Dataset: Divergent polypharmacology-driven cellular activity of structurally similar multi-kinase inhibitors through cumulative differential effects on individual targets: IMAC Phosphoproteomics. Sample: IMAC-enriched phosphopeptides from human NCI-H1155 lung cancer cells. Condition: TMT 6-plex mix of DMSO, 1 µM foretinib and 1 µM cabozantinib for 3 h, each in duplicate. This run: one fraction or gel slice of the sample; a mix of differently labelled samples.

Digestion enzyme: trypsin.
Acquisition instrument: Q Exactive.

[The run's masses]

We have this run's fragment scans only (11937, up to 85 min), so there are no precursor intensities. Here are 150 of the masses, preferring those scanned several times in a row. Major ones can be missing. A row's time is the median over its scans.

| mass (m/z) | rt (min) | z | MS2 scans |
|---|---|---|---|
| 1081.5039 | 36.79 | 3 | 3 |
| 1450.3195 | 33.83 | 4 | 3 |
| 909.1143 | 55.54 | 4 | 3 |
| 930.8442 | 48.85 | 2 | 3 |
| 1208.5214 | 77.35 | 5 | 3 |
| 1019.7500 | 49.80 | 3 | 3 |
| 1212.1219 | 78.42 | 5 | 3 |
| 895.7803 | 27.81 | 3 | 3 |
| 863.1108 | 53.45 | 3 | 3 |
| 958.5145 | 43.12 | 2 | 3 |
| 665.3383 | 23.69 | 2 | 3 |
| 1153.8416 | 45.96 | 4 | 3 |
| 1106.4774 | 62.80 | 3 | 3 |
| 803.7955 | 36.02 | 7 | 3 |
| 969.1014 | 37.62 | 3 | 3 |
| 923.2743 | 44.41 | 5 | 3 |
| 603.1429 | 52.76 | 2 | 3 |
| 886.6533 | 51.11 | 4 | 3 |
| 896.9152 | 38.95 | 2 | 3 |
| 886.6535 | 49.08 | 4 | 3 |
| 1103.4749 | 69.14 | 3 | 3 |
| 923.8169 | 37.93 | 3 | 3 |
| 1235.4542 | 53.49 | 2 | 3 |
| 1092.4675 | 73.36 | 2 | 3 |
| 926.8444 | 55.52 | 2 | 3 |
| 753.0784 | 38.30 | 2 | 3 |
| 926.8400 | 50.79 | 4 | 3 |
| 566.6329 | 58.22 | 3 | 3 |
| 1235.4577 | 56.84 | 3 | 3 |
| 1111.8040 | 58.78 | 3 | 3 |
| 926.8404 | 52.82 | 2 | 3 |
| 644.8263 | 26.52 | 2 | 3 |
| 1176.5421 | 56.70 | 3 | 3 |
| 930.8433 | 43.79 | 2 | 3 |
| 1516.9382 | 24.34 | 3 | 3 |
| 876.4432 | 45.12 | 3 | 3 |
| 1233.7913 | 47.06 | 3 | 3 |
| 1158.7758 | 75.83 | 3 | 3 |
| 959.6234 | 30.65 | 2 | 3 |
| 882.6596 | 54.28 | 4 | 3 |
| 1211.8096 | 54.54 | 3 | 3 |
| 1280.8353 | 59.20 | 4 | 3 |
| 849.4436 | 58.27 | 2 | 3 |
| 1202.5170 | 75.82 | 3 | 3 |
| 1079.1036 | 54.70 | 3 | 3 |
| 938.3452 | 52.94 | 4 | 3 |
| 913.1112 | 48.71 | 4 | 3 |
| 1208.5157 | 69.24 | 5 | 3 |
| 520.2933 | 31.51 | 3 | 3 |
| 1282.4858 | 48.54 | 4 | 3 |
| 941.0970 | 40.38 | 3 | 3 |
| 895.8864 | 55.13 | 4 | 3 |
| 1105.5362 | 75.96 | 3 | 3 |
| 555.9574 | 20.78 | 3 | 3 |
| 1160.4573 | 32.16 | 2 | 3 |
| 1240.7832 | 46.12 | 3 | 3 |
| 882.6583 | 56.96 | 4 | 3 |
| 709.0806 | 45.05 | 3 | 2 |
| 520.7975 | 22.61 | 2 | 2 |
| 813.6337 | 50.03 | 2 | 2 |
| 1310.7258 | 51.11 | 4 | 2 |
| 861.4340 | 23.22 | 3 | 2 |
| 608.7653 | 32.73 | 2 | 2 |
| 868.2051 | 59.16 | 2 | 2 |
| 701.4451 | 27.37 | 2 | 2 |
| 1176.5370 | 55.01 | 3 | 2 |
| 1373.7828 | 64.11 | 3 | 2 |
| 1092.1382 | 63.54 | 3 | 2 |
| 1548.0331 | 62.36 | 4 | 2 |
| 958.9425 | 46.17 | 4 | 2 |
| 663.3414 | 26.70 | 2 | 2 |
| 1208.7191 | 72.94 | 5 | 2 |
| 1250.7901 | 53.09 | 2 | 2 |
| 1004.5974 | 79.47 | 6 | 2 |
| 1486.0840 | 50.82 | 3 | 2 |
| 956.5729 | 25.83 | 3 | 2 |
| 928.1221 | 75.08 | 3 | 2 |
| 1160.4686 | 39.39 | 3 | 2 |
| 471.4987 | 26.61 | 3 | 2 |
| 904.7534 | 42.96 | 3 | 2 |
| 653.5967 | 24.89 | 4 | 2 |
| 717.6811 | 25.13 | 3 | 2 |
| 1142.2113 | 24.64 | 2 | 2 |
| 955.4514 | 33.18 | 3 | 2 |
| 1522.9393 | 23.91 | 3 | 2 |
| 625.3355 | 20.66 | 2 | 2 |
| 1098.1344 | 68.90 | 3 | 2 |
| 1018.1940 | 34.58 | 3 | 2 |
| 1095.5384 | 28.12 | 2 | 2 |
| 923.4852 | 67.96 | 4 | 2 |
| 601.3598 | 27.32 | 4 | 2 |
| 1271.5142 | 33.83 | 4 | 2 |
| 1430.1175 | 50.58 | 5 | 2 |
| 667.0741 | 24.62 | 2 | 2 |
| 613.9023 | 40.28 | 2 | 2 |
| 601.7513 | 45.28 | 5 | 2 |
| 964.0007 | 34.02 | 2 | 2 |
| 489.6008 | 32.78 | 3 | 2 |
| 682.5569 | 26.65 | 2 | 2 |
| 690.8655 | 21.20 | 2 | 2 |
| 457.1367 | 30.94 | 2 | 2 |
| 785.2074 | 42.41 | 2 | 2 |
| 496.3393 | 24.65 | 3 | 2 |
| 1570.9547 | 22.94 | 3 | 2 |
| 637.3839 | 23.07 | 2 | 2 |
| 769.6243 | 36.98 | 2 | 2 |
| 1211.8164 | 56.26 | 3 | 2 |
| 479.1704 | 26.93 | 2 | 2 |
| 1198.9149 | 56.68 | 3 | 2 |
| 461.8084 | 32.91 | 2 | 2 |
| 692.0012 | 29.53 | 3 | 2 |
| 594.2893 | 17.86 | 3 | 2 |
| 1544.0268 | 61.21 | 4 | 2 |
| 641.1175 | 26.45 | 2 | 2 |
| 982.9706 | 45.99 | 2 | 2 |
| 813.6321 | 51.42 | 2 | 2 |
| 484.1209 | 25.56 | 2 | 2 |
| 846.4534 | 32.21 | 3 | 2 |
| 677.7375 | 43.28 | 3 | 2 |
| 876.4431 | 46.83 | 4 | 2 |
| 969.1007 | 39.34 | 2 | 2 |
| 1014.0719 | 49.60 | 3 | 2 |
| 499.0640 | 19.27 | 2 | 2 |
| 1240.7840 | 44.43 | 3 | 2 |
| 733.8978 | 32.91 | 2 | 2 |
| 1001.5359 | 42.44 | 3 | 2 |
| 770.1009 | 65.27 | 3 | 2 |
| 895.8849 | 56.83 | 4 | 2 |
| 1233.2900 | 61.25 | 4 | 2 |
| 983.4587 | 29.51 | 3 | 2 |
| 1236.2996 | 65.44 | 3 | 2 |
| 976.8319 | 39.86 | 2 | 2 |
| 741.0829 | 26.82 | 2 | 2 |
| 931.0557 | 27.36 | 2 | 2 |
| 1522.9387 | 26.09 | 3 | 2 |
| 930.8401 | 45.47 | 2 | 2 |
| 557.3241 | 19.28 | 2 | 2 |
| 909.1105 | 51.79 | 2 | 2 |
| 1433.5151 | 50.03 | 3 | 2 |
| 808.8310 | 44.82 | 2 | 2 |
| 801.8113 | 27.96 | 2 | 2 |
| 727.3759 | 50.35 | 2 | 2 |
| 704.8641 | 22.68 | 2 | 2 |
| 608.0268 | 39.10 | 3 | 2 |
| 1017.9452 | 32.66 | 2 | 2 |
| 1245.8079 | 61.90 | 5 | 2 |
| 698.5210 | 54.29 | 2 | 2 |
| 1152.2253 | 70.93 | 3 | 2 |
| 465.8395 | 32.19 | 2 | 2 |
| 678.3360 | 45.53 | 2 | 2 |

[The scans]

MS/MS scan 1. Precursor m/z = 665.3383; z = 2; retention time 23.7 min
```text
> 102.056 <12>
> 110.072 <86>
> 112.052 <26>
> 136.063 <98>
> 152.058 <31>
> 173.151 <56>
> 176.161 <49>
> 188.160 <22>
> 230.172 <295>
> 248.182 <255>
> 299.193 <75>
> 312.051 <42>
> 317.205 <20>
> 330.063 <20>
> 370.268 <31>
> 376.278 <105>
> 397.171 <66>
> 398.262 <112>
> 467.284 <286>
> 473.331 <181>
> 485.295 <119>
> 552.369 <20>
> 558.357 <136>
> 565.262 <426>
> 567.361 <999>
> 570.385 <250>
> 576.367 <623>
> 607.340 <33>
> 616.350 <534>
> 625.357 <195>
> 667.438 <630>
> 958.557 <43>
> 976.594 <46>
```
Sequences that fit:
#1 [TMT6plex]-S[Phospho]VS[Phospho]PPPK[TMT6plex], probability 0.99
From: Serine/arginine-rich splicing factor 6 (SRSF6, Q13247)
Marked peaks: cleaved tag at 230.172, y1 at 376.278, b1 at 397.171, b2-H3PO4 at 398.262, y2 at 473.331, b3-H3PO4 at 565.262, y3 at 570.385, precursor-H3PO4(2+) at 616.350, y4 at 667.438

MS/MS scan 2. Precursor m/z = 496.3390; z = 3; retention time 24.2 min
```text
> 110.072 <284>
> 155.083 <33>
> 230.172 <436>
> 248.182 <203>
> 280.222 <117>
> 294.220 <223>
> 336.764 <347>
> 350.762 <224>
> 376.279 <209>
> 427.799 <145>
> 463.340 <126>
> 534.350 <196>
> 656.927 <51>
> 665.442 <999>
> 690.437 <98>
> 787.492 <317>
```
Sequences that fit:
#1 [TMT6plex]-K[TMT6plex]LPGVGTK[TMT6plex], probability 0.99
From: DNA polymerase beta (POLB, P06746)
Marked peaks: cleaved tag at 230.172, b1(2+) at 294.220, b2(2+) at 350.762, y1 at 376.279, b4(2+) at 427.799, y3 at 534.350, y5 at 690.437, y6 at 787.492

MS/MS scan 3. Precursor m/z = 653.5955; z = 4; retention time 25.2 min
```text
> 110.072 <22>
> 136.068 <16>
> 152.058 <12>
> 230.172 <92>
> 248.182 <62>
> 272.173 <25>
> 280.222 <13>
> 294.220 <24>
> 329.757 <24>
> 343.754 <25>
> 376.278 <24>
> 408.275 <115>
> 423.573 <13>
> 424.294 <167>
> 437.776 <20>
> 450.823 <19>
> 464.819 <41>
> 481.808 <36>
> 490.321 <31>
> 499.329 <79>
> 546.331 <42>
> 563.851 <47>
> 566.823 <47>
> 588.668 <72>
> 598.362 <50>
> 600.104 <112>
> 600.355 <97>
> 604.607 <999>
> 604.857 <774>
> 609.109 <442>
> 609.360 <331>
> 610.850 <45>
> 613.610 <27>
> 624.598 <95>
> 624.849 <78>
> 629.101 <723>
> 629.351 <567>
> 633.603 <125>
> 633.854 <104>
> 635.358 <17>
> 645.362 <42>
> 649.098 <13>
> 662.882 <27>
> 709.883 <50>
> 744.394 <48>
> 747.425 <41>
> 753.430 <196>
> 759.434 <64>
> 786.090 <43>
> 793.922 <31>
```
Sequences that fit:
#1 [TMT6plex]-K[TMT6plex]VELS[Phospho]ES[Phospho]EEDK[TMT6plex]GGK[TMT6plex], probability 0.99
From: Serine/arginine repetitive matrix protein 1 (SRRM1, Q8IYB3)
Marked peaks: cleaved tag at 230.172, b1(2+) at 294.220, b2(2+) at 343.754, y1 at 376.278, b3(2+) at 408.275, y4(2+) at 424.294, b4(2+) at 464.819, y5(2+) at 481.808, y3 at 490.321, b5-H3PO4(2+) at 499.329, y6(2+) at 546.331, b6-H3PO4(2+) at 563.851, y7(2+) at 610.850, precursor-H3PO4(4+) at 629.101, precursor-H3PO4(4+) isotope at 629.351, y8-H3PO4(2+) at 645.362, precursor-H2O(4+) at 649.098, y9-H3PO4(2+) at 709.883

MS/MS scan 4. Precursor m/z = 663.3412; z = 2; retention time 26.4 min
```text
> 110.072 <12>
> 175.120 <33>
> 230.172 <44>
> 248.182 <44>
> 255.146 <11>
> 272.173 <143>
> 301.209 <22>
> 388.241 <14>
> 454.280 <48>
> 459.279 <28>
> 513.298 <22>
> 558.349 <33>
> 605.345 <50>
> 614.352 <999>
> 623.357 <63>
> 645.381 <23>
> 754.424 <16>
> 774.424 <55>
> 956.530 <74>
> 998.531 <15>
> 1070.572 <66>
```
Sequences that fit:
#1 [TMT6plex]-ASAVSELS[Phospho]PR, probability 0.99
From: Thyroid hormone receptor-associated protein 3 (THRAP3, Q9Y2W1)
Marked peaks: y1 at 175.120, cleaved tag at 230.172, y2-NH3 at 255.146, y2 at 272.173, b1 at 301.209, b2 at 388.241, y4-H3PO4 at 454.280, b3 at 459.279, b4 at 558.349, precursor-H3PO4(2+) at 614.352, b5 at 645.381, b6 at 774.424, b8-H3PO4 at 956.530

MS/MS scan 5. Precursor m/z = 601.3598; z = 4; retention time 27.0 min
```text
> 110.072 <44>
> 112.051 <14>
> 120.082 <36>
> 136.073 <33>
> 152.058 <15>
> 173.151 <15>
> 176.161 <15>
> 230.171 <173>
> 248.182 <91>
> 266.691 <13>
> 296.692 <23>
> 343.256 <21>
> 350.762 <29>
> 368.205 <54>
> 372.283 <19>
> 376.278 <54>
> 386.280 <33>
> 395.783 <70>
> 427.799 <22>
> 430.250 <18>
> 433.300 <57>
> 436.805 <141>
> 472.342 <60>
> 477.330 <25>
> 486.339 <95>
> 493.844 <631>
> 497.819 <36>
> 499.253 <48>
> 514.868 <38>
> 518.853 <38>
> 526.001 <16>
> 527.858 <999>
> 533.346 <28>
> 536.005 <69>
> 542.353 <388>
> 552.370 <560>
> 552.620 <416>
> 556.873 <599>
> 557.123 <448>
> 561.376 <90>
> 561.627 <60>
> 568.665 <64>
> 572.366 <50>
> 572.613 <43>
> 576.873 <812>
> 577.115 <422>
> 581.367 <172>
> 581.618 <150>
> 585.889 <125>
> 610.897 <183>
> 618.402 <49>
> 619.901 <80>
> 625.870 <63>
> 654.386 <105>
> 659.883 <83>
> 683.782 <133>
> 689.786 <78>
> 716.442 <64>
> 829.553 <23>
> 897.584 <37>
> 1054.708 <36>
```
Sequences that fit:
#1 [TMT6plex]-LK[TMT6plex]ATVT[Phospho]PS[Phospho]PVK[TMT6plex]GK[TMT6plex], probability 0.90
#2 [TMT6plex]-LK[TMT6plex]AT[Phospho]VTPS[Phospho]PVK[TMT6plex]GK[TMT6plex], probability 0.05
The fragments leave the site open.
From: Nuclear ubiquitous casein and cyclin-dependent kinase substrate 1 (NUCKS1, Q9H1E3)
Marked peaks for the first candidate: cleaved tag at 230.171, b1 at 343.256, b2(2+) at 350.762, y1 at 376.278, b3(2+) at 386.280, y3(2+) at 395.783, b4-H2O(2+) at 427.799, y2 at 433.300, b4(2+) at 436.805, b5-H2O(2+) at 477.330, b5(2+) at 486.339, y5(2+) at 493.844, b6-H3PO4(2+) at 527.858, y7(2+) at 625.870, b8-H3PO4(2+) at 659.883, b6-H3PO4 at 1054.708

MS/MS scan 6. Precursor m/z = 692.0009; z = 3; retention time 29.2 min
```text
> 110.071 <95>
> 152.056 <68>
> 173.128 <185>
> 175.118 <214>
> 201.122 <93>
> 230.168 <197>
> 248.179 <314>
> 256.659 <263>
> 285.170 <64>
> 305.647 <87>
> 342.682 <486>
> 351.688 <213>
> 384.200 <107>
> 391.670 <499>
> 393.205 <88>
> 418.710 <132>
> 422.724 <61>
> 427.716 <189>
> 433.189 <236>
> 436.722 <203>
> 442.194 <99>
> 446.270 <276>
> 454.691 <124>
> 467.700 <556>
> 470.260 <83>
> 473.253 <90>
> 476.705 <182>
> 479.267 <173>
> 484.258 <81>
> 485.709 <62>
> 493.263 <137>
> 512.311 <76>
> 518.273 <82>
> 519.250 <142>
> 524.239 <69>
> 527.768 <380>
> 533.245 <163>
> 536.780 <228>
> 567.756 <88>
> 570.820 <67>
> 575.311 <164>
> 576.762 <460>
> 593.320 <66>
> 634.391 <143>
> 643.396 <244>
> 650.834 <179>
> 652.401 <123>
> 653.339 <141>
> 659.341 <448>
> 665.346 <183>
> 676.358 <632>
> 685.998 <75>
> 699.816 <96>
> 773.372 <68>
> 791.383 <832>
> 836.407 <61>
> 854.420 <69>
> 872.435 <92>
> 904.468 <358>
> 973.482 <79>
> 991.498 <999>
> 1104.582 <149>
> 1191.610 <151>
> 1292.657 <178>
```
Sequences that fit:
#1 [TMT6plex]-RGS[Phospho]GDTSISIDTEASIR, probability 0.99
From: Leucine-rich repeat flightless-interacting protein 1 (LRRFIP1, Q32MZ4)
Marked peaks: internal SI-CO at 173.128, y1 at 175.118, internal SI at 201.122, cleaved tag at 230.168, b3-H3PO4(2+) at 256.659, b4-H3PO4(2+) at 285.170, b3(2+) at 305.647, b5-H3PO4(2+) at 342.682, b5(2+) at 391.670, b6-H3PO4(2+) at 393.205, b6-H2O(2+) at 433.189, b7-H3PO4(2+) at 436.722, b6(2+) at 442.194, y4 at 446.270, b7-H2O(2+) at 476.705, b7(2+) at 485.709, b8-H3PO4(2+) at 493.263, b3-H3PO4 at 512.311, b8-H2O(2+) at 533.245, b9-H3PO4(2+) at 536.780, y5 at 575.311, b9-H2O(2+) at 576.762, b10-H3PO4(2+) at 593.320, b11-H3PO4(2+) at 650.834, precursor-H3PO4(3+) at 659.341, y6 at 676.358, precursor-H2O(3+) at 685.998, b11(2+) at 699.816, y7-H2O at 773.372, y7 at 791.383, b7-H3PO4 at 872.435, y8 at 904.468, y9-H2O at 973.482, y9 at 991.498, y10 at 1104.582, y11 at 1191.610, y12 at 1292.657

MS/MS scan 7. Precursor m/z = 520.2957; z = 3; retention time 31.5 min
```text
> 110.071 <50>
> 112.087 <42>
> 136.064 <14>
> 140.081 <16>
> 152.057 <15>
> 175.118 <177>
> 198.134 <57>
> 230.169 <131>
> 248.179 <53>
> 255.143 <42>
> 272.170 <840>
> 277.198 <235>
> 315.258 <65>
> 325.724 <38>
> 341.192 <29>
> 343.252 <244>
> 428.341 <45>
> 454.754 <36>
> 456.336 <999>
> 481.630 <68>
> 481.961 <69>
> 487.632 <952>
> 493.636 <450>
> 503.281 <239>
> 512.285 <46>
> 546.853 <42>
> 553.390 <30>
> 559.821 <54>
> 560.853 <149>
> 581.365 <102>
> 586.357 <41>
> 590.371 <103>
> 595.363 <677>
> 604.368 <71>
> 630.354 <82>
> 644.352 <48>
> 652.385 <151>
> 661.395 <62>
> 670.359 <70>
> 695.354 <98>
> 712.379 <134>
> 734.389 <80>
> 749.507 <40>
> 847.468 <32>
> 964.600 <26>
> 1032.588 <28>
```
Sequences that fit:
#1 [TMT6plex]-LLPPVGTGRS[Phospho]PR, probability 0.99
From: Uridine-cytidine kinase-like 1 (UCKL1, Q9NWZ5)
Marked peaks: imm R-NH3 at 112.087, y1 at 175.118, cleaved tag at 230.169, y2-NH3 at 255.143, y2 at 272.170, a1 at 315.258, y3-H3PO4 at 341.192, b1 at 343.252, a2 at 428.341, y9-H3PO4(2+) at 454.754, b2 at 456.336, precursor-H3PO4(3+) at 487.632, y10-H3PO4(2+) at 503.281, b3 at 553.390, y11-H3PO4(2+) at 559.821, b9(2+) at 560.853, b10-H3PO4(2+) at 595.363, b10(2+) at 644.352, y7-H3PO4 at 712.379, b5 at 749.507, b8 at 964.600

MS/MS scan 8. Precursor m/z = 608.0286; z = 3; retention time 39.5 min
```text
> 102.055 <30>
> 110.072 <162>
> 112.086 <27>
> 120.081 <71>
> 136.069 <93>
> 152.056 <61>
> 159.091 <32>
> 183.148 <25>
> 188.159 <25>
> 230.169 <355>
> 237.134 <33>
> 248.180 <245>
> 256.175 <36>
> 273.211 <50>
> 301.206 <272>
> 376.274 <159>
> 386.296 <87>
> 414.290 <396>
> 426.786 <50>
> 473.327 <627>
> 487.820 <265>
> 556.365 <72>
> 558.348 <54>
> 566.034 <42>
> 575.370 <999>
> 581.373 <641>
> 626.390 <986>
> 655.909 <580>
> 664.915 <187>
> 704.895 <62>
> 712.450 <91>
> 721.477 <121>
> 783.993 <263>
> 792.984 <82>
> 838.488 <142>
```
Sequences that fit:
#1 [TMT6plex]-ALPPLPRPPT[Phospho]PK[TMT6plex], probability 0.99
From: NAD-dependent protein deacylase sirtuin-6 (SIRT6, Q8N6T7)
Marked peaks: imm R-NH3 at 112.086, cleaved tag at 230.169, a1 at 273.211, b1 at 301.206, y1 at 376.274, a2 at 386.296, b2 at 414.290, y2 at 473.327, b7(2+) at 487.820, y3-H3PO4 at 556.365, precursor-H3PO4(3+) at 575.370, b10-H3PO4(2+) at 626.390, y10-H3PO4(2+) at 655.909, y10(2+) at 704.895, y11-H3PO4(2+) at 712.450, b5 at 721.477

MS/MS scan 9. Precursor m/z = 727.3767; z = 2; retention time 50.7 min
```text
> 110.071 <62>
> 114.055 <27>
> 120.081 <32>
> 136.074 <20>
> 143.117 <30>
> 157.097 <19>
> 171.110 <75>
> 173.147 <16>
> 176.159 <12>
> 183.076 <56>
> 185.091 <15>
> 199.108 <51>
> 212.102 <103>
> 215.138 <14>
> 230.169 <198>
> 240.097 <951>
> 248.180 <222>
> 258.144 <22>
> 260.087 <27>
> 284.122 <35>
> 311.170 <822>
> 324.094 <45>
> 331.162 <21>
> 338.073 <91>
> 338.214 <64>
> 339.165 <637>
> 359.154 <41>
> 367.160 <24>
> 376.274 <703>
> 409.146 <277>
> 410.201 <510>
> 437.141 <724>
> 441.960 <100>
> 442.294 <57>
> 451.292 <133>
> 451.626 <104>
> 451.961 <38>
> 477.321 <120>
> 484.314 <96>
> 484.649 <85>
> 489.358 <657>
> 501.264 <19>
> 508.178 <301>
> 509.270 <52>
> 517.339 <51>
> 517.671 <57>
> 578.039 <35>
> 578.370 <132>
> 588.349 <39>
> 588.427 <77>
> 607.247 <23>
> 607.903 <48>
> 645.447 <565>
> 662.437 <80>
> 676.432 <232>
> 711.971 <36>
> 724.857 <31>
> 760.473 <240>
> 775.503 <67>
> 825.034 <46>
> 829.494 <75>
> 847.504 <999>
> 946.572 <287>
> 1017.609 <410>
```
Sequences that fit:
#1 [Acetyl]-AS[Phospho]GVAVSDGVIK[TMT6plex], probability 0.99
From: Cofilin-1 (CFL1, P23528)
Marked peaks: b1 at 114.055, internal VA-CO at 143.117, internal GV at 157.097, internal VA at 171.110, b2-H3PO4 at 183.076, cleaved tag at 230.169, b3-H3PO4 at 240.097, internal AVS at 258.144, internal SDG at 260.087, internal S[Phospho]GV at 324.094, b3 at 338.073, b4-H3PO4 at 339.165, internal VSDG at 359.154, y1 at 376.274, a4 at 409.146, b5-H3PO4 at 410.201, b4 at 437.141, y2 at 489.358, b5 at 508.178, b6-H3PO4 at 509.270, y3 at 588.427, b6 at 607.247, y4 at 645.447, y5 at 760.473, y6-H2O at 829.494, y6 at 847.504, y7 at 946.572, y8 at 1017.609

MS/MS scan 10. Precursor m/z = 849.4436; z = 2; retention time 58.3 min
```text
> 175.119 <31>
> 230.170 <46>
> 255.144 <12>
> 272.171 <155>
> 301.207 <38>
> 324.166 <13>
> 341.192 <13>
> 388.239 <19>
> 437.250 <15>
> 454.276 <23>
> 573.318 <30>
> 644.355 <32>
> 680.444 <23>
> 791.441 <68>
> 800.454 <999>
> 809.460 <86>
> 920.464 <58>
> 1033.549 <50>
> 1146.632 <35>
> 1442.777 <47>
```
Sequences that fit:
#1 [TMT6plex]-ASGQAFELILS[Phospho]PR, probability 0.99
From: Stathmin (STMN1, P16949)
Marked peaks: y1 at 175.119, cleaved tag at 230.170, y2-NH3 at 255.144, y2 at 272.171, b1 at 301.207, y3-H3PO4 at 341.192, b2 at 388.239, y4-H3PO4 at 454.276, b4 at 573.318, b5 at 644.355, y6-H3PO4 at 680.444, precursor-H3PO4(2+) at 800.454, b7 at 920.464, b8 at 1033.549, b9 at 1146.632

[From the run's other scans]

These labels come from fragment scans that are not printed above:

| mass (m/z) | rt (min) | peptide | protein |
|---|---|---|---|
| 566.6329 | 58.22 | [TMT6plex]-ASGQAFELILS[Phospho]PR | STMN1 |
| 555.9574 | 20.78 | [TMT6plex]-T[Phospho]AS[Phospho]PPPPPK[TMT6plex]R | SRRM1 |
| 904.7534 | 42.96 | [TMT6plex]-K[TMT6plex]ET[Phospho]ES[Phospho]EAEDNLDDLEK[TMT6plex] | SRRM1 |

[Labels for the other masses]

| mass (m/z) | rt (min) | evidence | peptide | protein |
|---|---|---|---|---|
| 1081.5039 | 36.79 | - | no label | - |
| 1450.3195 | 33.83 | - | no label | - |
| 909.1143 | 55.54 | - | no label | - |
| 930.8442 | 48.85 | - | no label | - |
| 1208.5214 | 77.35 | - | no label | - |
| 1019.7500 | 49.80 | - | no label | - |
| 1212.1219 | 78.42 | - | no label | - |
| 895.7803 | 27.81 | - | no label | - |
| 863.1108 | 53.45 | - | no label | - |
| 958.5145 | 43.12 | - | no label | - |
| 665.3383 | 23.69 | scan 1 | [TMT6plex]-S[Phospho]VS[Phospho]PPPK[TMT6plex] | SRSF6 |
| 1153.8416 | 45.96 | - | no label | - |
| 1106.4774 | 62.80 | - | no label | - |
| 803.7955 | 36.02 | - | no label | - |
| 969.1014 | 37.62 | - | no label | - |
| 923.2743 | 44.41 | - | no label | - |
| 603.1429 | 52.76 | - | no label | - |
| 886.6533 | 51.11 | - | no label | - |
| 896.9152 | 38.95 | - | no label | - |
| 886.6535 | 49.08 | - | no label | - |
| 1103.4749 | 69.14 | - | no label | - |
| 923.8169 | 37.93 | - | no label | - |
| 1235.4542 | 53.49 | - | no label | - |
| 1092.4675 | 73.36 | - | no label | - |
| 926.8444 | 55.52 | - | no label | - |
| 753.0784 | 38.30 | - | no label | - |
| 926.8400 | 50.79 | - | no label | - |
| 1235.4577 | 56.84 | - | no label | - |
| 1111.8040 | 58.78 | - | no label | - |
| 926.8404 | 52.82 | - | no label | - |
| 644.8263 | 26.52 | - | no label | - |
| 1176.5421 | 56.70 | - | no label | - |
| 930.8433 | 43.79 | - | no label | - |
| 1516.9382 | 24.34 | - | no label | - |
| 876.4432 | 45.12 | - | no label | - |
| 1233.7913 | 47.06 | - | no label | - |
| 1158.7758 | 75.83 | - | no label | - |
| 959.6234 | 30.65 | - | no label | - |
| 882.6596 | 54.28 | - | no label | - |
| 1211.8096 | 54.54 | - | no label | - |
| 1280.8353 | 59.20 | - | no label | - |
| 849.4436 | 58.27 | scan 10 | [TMT6plex]-ASGQAFELILS[Phospho]PR | STMN1 |
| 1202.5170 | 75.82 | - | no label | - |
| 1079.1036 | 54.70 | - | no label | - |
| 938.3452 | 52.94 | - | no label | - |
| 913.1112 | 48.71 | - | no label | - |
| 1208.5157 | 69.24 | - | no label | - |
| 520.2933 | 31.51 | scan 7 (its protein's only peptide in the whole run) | [TMT6plex]-LLPPVGTGRS[Phospho]PR | UCKL1 (rests on one peptide) |
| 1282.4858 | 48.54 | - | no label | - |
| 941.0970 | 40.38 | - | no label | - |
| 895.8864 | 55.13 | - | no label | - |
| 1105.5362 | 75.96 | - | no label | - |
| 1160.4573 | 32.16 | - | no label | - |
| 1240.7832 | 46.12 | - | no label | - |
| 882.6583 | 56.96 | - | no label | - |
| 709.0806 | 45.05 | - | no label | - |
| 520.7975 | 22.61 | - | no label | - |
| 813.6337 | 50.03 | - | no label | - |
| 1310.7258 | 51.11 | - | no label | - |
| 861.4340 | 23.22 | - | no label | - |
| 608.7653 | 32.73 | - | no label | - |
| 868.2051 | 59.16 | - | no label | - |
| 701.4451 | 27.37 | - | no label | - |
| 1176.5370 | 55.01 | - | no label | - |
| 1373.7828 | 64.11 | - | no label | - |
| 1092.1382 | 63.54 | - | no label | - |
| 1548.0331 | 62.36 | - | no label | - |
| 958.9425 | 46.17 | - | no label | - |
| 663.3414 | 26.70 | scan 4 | [TMT6plex]-ASAVSELS[Phospho]PR | THRAP3 |
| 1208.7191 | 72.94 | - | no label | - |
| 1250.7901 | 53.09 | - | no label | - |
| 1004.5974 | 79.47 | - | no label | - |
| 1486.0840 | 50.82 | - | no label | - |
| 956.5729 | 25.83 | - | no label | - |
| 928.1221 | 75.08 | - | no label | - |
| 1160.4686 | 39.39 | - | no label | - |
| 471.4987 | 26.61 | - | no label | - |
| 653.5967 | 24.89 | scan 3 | [TMT6plex]-K[TMT6plex]VELS[Phospho]ES[Phospho]EEDK[TMT6plex]GGK[TMT6plex] | SRRM1 |
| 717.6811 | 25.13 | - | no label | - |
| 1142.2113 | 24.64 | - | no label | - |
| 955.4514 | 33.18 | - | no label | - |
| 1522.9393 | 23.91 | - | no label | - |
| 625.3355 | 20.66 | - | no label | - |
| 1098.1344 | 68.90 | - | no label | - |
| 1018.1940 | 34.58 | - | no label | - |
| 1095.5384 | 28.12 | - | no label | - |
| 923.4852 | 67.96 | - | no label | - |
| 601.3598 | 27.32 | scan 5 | [TMT6plex]-LK[TMT6plex]ATVT[Phospho]PS[Phospho]PVK[TMT6plex]GK[TMT6plex] (site uncertain) | NUCKS1 |
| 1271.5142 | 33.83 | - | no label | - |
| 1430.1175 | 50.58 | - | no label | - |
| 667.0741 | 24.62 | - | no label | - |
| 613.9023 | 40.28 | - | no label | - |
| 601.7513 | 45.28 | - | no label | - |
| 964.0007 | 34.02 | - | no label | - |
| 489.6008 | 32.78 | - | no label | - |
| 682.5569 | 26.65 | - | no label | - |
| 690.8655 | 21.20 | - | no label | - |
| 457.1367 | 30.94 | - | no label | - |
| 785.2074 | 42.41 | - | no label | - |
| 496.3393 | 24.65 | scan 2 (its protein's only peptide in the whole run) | [TMT6plex]-K[TMT6plex]LPGVGTK[TMT6plex] | POLB (rests on one peptide) |
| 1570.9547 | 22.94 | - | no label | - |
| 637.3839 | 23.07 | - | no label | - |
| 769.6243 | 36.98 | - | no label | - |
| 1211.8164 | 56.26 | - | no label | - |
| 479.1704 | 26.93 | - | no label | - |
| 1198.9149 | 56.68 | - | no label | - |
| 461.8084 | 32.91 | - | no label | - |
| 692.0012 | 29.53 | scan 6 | [TMT6plex]-RGS[Phospho]GDTSISIDTEASIR | LRRFIP1 |
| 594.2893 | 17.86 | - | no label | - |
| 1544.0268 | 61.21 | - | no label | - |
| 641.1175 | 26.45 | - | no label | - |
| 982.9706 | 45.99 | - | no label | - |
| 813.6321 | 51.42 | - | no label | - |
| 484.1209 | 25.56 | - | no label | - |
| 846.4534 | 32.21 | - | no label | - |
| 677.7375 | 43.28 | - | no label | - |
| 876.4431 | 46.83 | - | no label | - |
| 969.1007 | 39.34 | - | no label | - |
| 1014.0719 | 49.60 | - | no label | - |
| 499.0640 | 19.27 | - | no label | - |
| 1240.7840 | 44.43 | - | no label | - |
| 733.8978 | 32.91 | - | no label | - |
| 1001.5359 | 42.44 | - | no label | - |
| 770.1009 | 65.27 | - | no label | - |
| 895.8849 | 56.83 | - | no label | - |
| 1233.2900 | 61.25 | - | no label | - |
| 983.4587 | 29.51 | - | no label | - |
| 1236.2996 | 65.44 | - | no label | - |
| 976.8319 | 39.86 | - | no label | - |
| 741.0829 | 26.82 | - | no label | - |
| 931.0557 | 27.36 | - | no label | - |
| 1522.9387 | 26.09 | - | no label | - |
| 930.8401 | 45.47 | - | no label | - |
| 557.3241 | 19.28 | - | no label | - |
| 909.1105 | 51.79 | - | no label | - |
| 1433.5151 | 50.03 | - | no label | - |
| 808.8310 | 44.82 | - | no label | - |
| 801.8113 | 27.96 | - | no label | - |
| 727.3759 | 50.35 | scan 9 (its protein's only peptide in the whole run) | [Acetyl]-AS[Phospho]GVAVSDGVIK[TMT6plex] | CFL1 (rests on one peptide) |
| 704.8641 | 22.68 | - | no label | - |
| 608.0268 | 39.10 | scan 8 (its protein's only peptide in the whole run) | [TMT6plex]-ALPPLPRPPT[Phospho]PK[TMT6plex] | SIRT6 (rests on one peptide) |
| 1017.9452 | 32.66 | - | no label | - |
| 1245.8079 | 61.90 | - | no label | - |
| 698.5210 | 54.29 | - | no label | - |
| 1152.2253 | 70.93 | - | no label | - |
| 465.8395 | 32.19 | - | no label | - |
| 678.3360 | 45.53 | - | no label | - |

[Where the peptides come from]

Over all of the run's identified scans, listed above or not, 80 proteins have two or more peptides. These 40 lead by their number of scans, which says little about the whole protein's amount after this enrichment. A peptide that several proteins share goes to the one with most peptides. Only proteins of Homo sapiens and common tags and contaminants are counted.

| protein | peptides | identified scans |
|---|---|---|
| Serine/arginine repetitive matrix protein 1 (SRRM1, Q8IYB3) | 6 | 13 |
| Actin, cytoplasmic 1 (ACTB, P60709) (or a close relative) | 3 | 9 |
| Stathmin (STMN1, P16949) | 3 | 8 |
| Nucleolin (NCL, P19338) | 6 | 7 |
| Heterogeneous nuclear ribonucleoprotein K (HNRNPK, P61978) | 6 | 6 |
| Bcl-2-associated transcription factor 1 (BCLAF1, Q9NYF8) | 2 | 6 |
| Serine/arginine repetitive matrix protein 2 (SRRM2, Q9UQ35) | 5 | 5 |
| Chromosome alignment-maintaining phosphoprotein 1 (CHAMP1, Q96JM3) | 4 | 5 |
| Heat shock cognate 71 kDa protein (HSPA8, P11142) | 4 | 5 |
| Thyroid hormone receptor-associated protein 3 (THRAP3, Q9Y2W1) | 3 | 5 |
| 14-3-3 protein epsilon (YWHAE, P62258) | 3 | 5 |
| Nuclear ubiquitous casein and cyclin-dependent kinase substrate 1 (NUCKS1, Q9H1E3) | 3 | 5 |
| Centrosomal protein of 170 kDa (CEP170, Q5SW79) | 4 | 4 |
| Microtubule-associated protein 1B (MAP1B, P46821) | 4 | 4 |
| Alpha-enolase (ENO1, P06733) | 4 | 4 |
| Eukaryotic translation initiation factor 4 gamma 1 (EIF4G1, Q04637) | 3 | 4 |
| Nucleophosmin (NPM1, P06748) | 3 | 4 |
| Afadin (AFDN, P55196) | 2 | 4 |
| Serine/arginine-rich splicing factor 6 (SRSF6, Q13247) | 2 | 4 |
| Leucine-rich repeat flightless-interacting protein 1 (LRRFIP1, Q32MZ4) | 2 | 4 |
| Lamin-B1 (LMNB1, P20700) | 3 | 3 |
| Phosphoglycerate kinase 1 (PGK1, P00558) | 3 | 3 |
| Dihydropyrimidinase-related protein 2 (DPYSL2, Q16555) | 3 | 3 |
| Calreticulin (CALR, P27797) | 3 | 3 |
| E3 SUMO-protein ligase RanBP2 (RANBP2, P49792) (or a close relative) | 3 | 3 |
| ATP-citrate synthase (ACLY, P53396) | 3 | 3 |
| 60 kDa heat shock protein, mitochondrial (HSPD1, P10809) | 3 | 3 |
| Moesin (MSN, P26038) (or a close relative) | 3 | 3 |
| Large ribosomal subunit protein eL8 (RPL7A, P62424) | 3 | 3 |
| C-1-tetrahydrofolate synthase, cytoplasmic (MTHFD1, P11586) | 3 | 3 |
| Bifunctional methylenetetrahydrofolate dehydrogenase/cyclohydrolase, mitochondrial (MTHFD2, P13995) | 3 | 3 |
| Elongation factor 1-gamma (EEF1G, P26641) | 3 | 3 |
| High mobility group protein B1 (HMGB1, P09429) | 2 | 3 |
| Ran-specific GTPase-activating protein (RANBP1, P43487) | 2 | 3 |
| Histone H1.4 (H1-4, P10412) | 2 | 3 |
| Dynamin-like GTPase OPA1, mitochondrial (OPA1, O60313) | 2 | 3 |
| Copine-3 (CPNE3, O75131) | 2 | 3 |
| E3 ubiquitin-protein ligase TRIP12 (TRIP12, Q14669) | 2 | 3 |
| Putative ribosomal protein uL10-like (RPLP0P6, Q8NHW5) (or a close relative) | 2 | 3 |
| Prothymosin alpha (PTMA, P06454) | 2 | 3 |